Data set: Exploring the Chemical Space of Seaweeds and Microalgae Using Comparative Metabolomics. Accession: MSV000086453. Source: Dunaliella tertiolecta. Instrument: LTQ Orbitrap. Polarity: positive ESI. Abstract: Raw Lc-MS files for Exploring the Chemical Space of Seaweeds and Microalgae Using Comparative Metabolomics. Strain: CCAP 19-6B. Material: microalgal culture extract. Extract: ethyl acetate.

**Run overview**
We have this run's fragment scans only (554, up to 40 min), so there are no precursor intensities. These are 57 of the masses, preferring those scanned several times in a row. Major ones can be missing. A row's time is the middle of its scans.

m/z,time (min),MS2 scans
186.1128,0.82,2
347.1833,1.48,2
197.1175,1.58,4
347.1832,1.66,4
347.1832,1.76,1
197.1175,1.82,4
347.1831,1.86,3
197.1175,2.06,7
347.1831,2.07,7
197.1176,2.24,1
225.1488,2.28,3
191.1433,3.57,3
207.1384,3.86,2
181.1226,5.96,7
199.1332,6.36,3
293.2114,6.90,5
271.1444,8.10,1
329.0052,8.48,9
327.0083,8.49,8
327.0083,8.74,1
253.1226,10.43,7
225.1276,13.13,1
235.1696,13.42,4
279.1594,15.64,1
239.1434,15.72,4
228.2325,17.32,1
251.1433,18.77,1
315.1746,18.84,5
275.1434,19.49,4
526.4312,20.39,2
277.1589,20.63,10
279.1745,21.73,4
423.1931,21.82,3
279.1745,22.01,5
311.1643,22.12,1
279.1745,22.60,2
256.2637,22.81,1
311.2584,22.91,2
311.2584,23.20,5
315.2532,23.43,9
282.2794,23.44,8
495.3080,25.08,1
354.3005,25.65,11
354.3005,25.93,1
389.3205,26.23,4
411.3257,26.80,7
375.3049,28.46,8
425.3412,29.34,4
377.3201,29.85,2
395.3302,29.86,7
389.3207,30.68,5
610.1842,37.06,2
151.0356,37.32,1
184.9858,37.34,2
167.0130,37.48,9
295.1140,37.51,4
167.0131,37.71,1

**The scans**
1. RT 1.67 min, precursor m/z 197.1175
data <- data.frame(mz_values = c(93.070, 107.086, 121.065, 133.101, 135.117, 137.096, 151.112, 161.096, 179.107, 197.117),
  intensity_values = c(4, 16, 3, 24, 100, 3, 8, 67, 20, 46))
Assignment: [M+H]+ of C11H16O3. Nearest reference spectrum Loliolide, CC1(C)CC(O)CC2(C)OC(=O)C=C12; the fit is partial, so an isomer is as likely. Belongs to Benzofurans.
Assigned peaks: 197.117 = C11H17O3+ (precursor); 179.107 = C11H15O2+ loss of H2O; 161.096 = C11H13O+ loss of 2 H2O; 151.112 = C10H15O+ loss of CH2O2; 137.096 = C9H13O+ loss of C2H4O2; 135.117 = C10H15+ loss of CH2O3; 133.101 = C10H13+ loss of CH2O2 + H2O; 121.065 = C8H9O+ loss of C3H8O2; 107.086 = C8H11+ loss of C3H6O3; 93.070 = C7H9+ loss of C4H8O3

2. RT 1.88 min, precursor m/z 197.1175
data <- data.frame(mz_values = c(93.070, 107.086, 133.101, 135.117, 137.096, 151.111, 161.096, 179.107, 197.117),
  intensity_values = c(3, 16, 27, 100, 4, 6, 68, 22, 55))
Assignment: C11H16O3, [M+H]+: Loliolide or an isomer (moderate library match). CC1(C)CC(O)CC2(C)OC(=O)C=C12.
Assigned peaks: 197.117 = C11H17O3+ (precursor); 179.107 = C11H15O2+ loss of H2O; 161.096 = C11H13O+ loss of 2 H2O; 151.111 = C10H15O+ loss of CH2O2; 137.096 = C9H13O+ loss of C2H4O2; 135.117 = C10H15+ loss of CH2O3; 133.101 = C10H13+ loss of CH2O2 + H2O; 107.086 = C8H11+ loss of C3H6O3; 93.070 = C7H9+ loss of C4H8O3

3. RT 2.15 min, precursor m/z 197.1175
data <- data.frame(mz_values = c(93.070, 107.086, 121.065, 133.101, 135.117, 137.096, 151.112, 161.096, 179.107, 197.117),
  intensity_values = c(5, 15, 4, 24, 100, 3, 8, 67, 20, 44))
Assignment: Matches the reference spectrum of Loliolide. Formula C11H16O3, ion [M+H]+, structure CC1(C)CC(O)CC2(C)OC(=O)C=C12. Compound class: Benzofurans.
Assigned peaks: 197.117 = C11H17O3+ (precursor); 179.107 = C11H15O2+ loss of H2O; 161.096 = C11H13O+ loss of 2 H2O; 151.112 = C10H15O+ loss of CH2O2; 137.096 = C9H13O+ loss of C2H4O2; 135.117 = C10H15+ loss of CH2O3; 133.101 = C10H13+ loss of CH2O2 + H2O; 121.065 = C8H9O+ loss of C3H8O2; 107.086 = C8H11+ loss of C3H6O3; 93.070 = C7H9+ loss of C4H8O3

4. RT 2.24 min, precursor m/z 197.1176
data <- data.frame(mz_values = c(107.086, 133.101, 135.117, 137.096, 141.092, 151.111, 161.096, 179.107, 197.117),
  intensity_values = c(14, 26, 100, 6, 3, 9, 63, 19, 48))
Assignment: [M+H]+ of C11H16O3. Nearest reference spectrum Loliolide, CC1(C)CC(O)CC2(C)OC(=O)C=C12; the fit is partial, so an isomer is as likely. (Organoheterocyclic compounds > Benzofurans).
Assigned peaks: 197.117 = C11H17O3+ (precursor); 179.107 = C11H15O2+ loss of H2O; 161.096 = C11H13O+ loss of 2 H2O; 151.111 = C10H15O+ loss of CH2O2; 137.096 = C9H13O+ loss of C2H4O2; 135.117 = C10H15+ loss of CH2O3; 133.101 = C10H13+ loss of CH2O2 + H2O; 107.086 = C8H11+ loss of C3H6O3

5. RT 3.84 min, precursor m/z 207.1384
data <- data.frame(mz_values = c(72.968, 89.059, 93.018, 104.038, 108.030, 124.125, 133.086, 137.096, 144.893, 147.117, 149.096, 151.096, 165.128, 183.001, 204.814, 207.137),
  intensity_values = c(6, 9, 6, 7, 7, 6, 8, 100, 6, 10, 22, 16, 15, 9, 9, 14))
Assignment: Ion C13H19O2+, likely [M+H]+ of C13H18O2; structure open.
Candidates for C13H18O2 [M+H]+, with the chance of each: 3,5,5-trimethyl-4-[(E)-3-oxobut-1-enyl]cyclohex-3-en-1-one, CC(=O)C=CC1=C(C)CC(=O)CC1(C)C 8%; 4-Oxo-b-ionone, CC(=O)C=CC1=C(C)C(=O)CCC1(C)C 5%; something else 87%
Assigned peaks: 207.137 = C13H19O2+ (precursor); 165.128 = C11H17O+ loss of C2H2O; 149.096 = C10H13O+ loss of C3H6O; 147.117 = C11H15+ loss of C2H4O2; 137.096 = C9H13O+ loss of C4H6O

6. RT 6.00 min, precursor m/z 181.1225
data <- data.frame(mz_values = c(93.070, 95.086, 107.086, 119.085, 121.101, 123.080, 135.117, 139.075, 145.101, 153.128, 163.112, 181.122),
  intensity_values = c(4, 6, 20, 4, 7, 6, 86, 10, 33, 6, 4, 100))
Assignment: Level 3: C11H16O2 | [M+H]+ | Dihydroactinidiolide or isomer | CC1(C)CCCC2(C)OC(=O)C=C12.
Assigned peaks: 181.122 = C11H17O2+ (precursor); 163.112 = C11H15O+ loss of H2O; 153.128 = C10H17O+ loss of CO; 145.101 = C11H13+ loss of 2 H2O; 139.075 = C8H11O2+ loss of C3H6; 135.117 = C10H15+ loss of CH2O2; 123.080 = C8H11O+ loss of C3H6O; 121.101 = C9H13+ loss of C2H4O2; 119.085 = C9H11+ loss of C2H6O2; 107.086 = C8H11+ loss of C3H6O2; 95.086 = C7H11+ loss of C4H6O2; 93.070 = C7H9+ loss of C4H8O2

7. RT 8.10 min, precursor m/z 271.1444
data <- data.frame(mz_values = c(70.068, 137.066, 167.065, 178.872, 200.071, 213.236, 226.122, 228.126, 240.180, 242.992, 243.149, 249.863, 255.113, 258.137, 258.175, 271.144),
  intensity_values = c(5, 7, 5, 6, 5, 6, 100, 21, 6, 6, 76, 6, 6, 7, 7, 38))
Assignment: Ion C16H19N2O2+, likely [M+H]+ of C16H18N2O2; structure open.
Assigned peaks: 271.144 = C16H19N2O2+ (precursor); 255.113 = C15H15N2O2+ loss of CH4; 243.149 = C15H19N2O+ loss of CO; 226.122 = C15H16NO+ loss of CH3NO; 200.071 = C12H10NO2+ loss of C4H9N

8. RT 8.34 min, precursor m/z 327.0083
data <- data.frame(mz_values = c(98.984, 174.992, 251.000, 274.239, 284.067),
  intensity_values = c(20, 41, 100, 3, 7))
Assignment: Ion C9H19Cl3O4P+, likely [M+H]+ of C9H18Cl3O4P; structure open. Class: Organic phosphoric acids and derivatives. This scan alone may not settle the call.
Candidates for C9H18Cl3O4P [M+H]+, with the chance of each: Tris(1-chloro-2-propyl)phosphate, CC(CCl)OP(=O)(OC(C)CCl)OC(C)CCl 32%; Tris(2-chloropropyl) phosphate, CC(Cl)COP(=O)(OCC(C)Cl)OCC(C)Cl 4%; 1-chloropropan-2-yl bis(3-chloropropyl) phosphate, CC(CCl)OP(=O)(OCCCCl)OCCCCl 3%; something else 61%

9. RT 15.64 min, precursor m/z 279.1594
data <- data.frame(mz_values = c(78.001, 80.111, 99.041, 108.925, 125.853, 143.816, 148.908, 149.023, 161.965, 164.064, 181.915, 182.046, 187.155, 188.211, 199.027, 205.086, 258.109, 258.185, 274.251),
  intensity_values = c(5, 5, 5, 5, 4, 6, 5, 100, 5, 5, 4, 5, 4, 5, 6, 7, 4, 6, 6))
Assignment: [M+H]+ of C16H22O4; a weak lead is Dibutyl phthalate, CCCCOC(=O)c1ccccc1C(=O)OCCCC or something close to it. Class: Benzene and substituted derivatives.
Candidates for C16H22O4 [M+H]+, with the chance of each: Dibutyl phthalate, CCCCOC(=O)c1ccccc1C(=O)OCCCC 44%; Butyl isobutyl phthalate, CCCCOC(=O)c1ccccc1C(=O)OCC(C)C 6%; Diisobutyl phthalate, CC(C)COC(=O)c1ccccc1C(=O)OCC(C)C 3%; something else 47%
Assigned peaks: 205.086 = C12H13O3+ loss of C4H10O; 149.023 = C8H5O3+ loss of C8H18O

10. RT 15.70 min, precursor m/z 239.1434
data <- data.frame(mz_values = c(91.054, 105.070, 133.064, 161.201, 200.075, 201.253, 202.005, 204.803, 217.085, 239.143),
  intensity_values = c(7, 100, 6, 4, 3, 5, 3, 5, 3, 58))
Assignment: Ion C17H19O+, likely [M+H]+ of C17H18O; structure open. This scan alone may not settle the call.
Assigned peaks: 239.143 = C17H19O+ (precursor); 133.064 = C9H9O+ loss of C8H10; 105.070 = C8H9+ loss of C9H10O; 91.054 = C7H7+ loss of C10H12O

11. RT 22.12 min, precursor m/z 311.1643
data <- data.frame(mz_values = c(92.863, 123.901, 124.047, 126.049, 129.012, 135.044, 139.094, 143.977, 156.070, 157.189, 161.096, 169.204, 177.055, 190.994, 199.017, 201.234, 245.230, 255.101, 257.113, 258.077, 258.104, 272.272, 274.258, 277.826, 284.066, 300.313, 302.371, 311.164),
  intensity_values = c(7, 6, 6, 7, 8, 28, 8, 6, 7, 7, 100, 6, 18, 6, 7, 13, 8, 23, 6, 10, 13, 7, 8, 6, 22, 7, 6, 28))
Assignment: [M+H]+ of C20H22O3; best candidate, uncertain: Avobenzone, COc1ccc(C(=O)CC(=O)c2ccc(C(C)(C)C)cc2)cc1. Class: Linear 1,3-diarylpropanoids.
Candidates for C20H22O3 [M+H]+, with the chance of each: Avobenzone, COc1ccc(C(=O)CC(=O)c2ccc(C(C)(C)C)cc2)cc1 62%; COc1ccc(C(O)=CC(=O)c2ccc(C(C)(C)C)cc2)cc1 4%; something else 34%
Assigned peaks: 311.164 = C20H23O3+ (precursor); 255.101 = C16H15O3+ loss of C4H8; 177.055 = C10H9O3+ loss of C10H14; 161.096 = C11H13O+ loss of C9H10O2; 135.044 = C8H7O2+ loss of C12H16O

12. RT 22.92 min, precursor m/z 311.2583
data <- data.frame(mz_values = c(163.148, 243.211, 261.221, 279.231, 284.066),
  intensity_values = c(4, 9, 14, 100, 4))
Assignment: Ion C19H35O3+, likely [M+H]+ of C19H34O3; structure open. Class: Fatty Acyls.
Assigned peaks: 279.231 = C18H31O2+ loss of CH4O; 261.221 = C18H29O+; 243.211 = C18H27+; 163.148 = C12H19+ loss of C7H16O3

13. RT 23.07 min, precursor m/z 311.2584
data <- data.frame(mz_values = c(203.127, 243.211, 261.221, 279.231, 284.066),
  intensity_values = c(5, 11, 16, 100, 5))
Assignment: Ion C19H35O3+, likely [M+H]+ of C19H34O3; structure open. Class: Fatty Acyls.
Assigned peaks: 279.231 = C18H31O2+ loss of CH4O; 261.221 = C18H29O+; 243.211 = C18H27+

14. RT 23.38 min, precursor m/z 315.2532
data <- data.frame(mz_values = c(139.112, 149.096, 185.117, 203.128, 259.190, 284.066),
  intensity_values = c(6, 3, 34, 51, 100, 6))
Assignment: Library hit: Dibutyl sebacate; C18H34O4; [M+H]+; C(CCCCCCCC(=O)OCCCC)C(=O)OCCCC.
Assigned peaks: 259.190 = C14H27O4+ from *OC(=O)CCCCCCCCC(=O)OCCCC; 203.128 = C10H19O4+ loss of C8H16; 185.117 = C10H17O3+ loss of C8H18O; 149.096 = C10H13O+; 139.112 = C9H15O+ loss of C9H20O3

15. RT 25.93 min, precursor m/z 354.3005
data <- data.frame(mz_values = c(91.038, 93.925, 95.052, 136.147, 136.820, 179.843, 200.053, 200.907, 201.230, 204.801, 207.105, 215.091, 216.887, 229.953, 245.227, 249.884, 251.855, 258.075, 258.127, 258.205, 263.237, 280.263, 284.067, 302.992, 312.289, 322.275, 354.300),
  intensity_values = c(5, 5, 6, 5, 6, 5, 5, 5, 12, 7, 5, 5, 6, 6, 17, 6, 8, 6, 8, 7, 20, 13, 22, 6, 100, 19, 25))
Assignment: Ion C21H40NO3+, likely [M+H]+ of C21H39NO3; structure open.
Assigned peaks: 354.300 = C21H40NO3+ (precursor); 322.275 = C20H36NO2+ loss of CH4O; 312.289 = C19H38NO2+ loss of C2H2O; 280.263 = C18H34NO+ loss of C3H6O2; 263.237 = C18H31O+ loss of C3H9NO2; 258.205 = C14H28NO3+ loss of C7H12; 245.227 = C18H29+

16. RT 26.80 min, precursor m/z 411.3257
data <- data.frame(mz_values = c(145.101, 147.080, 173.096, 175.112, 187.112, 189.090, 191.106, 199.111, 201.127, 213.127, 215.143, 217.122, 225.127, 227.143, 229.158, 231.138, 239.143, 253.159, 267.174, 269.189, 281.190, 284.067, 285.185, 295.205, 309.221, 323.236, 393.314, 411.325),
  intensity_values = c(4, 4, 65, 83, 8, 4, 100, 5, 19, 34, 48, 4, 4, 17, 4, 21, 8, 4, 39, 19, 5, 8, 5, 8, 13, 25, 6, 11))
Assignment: Ion C28H43O2+, likely [M+H]+ of C28H42O2; structure open.
Candidates, with the chance of each: CC(C)C(C)C=CC(C)C1CCC2C3=C(CCC21C)C1(C)CCC(O)CC1=CC3=O as [M+H]+ 38%; Ergosterol peroxide, CC(C)C(C)C=CC(C)C1CCC2C1(C)CCC1C23C=CC2(CC(O)CCC12C)OO3 as [M+H-H2O]+ 4%; something else 58%
Assigned peaks: 411.325 = C28H43O2+ (precursor); 393.314 = C28H41O+ loss of H2O; 323.236 = C23H31O+ loss of C5H12O; 309.221 = C22H29O+ loss of C6H14O; 295.205 = C21H27O+ loss of C7H16O; 285.185 = C19H25O2+ loss of C9H18; 281.190 = C20H25O+ loss of C8H18O; 269.189 = C19H25O+ loss of C9H18O; 267.174 = C19H23O+ loss of C9H20O; 253.159 = C18H21O+ loss of C10H22O; 239.143 = C17H19O+ loss of C11H24O; 231.138 = C15H19O2+ loss of C13H24; 229.158 = C16H21O+ loss of C12H22O; 227.143 = C16H19O+ loss of C12H24O; 215.143 = C15H19O+ loss of C13H24O; 213.127 = C15H17O+ loss of C13H26O; 201.127 = C14H17O+; 199.111 = C14H15O+; 191.106 = C12H15O2+; 189.090 = C12H13O2+; 187.112 = C13H15O+; 175.112 = C12H15O+; 173.096 = C12H13O+; 145.101 = C11H13+

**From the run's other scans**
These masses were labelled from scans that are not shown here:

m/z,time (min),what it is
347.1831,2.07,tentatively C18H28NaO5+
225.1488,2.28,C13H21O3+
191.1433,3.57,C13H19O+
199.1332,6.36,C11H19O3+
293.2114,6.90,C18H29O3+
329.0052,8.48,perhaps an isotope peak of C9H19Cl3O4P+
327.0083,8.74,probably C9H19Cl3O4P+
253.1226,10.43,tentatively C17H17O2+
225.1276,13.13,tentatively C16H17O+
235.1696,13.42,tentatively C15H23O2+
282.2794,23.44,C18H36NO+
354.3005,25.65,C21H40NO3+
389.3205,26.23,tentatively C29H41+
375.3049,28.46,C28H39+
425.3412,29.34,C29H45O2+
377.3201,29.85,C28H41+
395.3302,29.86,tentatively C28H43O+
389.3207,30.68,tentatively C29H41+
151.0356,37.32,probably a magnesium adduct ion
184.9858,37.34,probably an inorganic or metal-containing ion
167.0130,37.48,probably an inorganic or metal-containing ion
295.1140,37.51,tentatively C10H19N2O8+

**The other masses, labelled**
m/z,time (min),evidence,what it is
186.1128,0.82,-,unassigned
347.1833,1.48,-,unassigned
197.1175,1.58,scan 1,"tentatively Loliolide or an isomer, C11H16O3 [M+H]+"
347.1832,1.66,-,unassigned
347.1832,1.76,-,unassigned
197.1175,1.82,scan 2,"tentatively Loliolide or an isomer, C11H16O3 [M+H]+"
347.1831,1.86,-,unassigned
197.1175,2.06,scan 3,"putatively Loliolide, C11H16O3 [M+H]+"
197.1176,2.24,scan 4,"tentatively Loliolide or an isomer, C11H16O3 [M+H]+"
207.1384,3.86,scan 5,probably C13H18O2 [M+H]+
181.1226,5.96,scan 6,"tentatively Dihydroactinidiolide or an isomer, C11H16O2 [M+H]+"
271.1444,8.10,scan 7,probably C16H18N2O2 [M+H]+
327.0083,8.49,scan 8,probably C9H18Cl3O4P [M+H]+
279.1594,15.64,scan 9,"tentatively Dibutyl phthalate or an isomer, C16H22O4 [M+H]+, usually a lab contaminant"
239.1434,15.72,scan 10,probably C17H18O [M+H]+
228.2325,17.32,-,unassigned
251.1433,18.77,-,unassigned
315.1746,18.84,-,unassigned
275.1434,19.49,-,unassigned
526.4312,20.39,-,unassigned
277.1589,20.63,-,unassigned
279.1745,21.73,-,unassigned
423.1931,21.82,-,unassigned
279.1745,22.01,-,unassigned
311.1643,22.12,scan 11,"tentatively Avobenzone, C20H22O3 [M+H]+"
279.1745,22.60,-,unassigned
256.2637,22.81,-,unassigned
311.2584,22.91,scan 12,probably C19H34O3 [M+H]+
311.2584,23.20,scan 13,probably C19H34O3 [M+H]+
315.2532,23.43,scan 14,"putatively Dibutyl sebacate, C18H34O4 [M+H]+, usually a lab contaminant"
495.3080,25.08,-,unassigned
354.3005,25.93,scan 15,probably C21H39NO3 [M+H]+
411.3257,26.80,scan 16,probably C28H42O2 [M+H]+
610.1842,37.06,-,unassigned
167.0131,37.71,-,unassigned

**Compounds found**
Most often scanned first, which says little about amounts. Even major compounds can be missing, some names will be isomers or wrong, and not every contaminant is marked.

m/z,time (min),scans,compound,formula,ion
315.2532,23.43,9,"putatively Dibutyl sebacate, usually a lab contaminant",C18H34O4,[M+H]+
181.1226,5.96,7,tentatively Dihydroactinidiolide or an isomer,C11H16O2,[M+H]+
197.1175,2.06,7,putatively Loliolide,C11H16O3,[M+H]+
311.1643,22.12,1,tentatively Avobenzone,C20H22O3,[M+H]+
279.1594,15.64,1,"tentatively Dibutyl phthalate or an isomer, usually a lab contaminant",C16H22O4,[M+H]+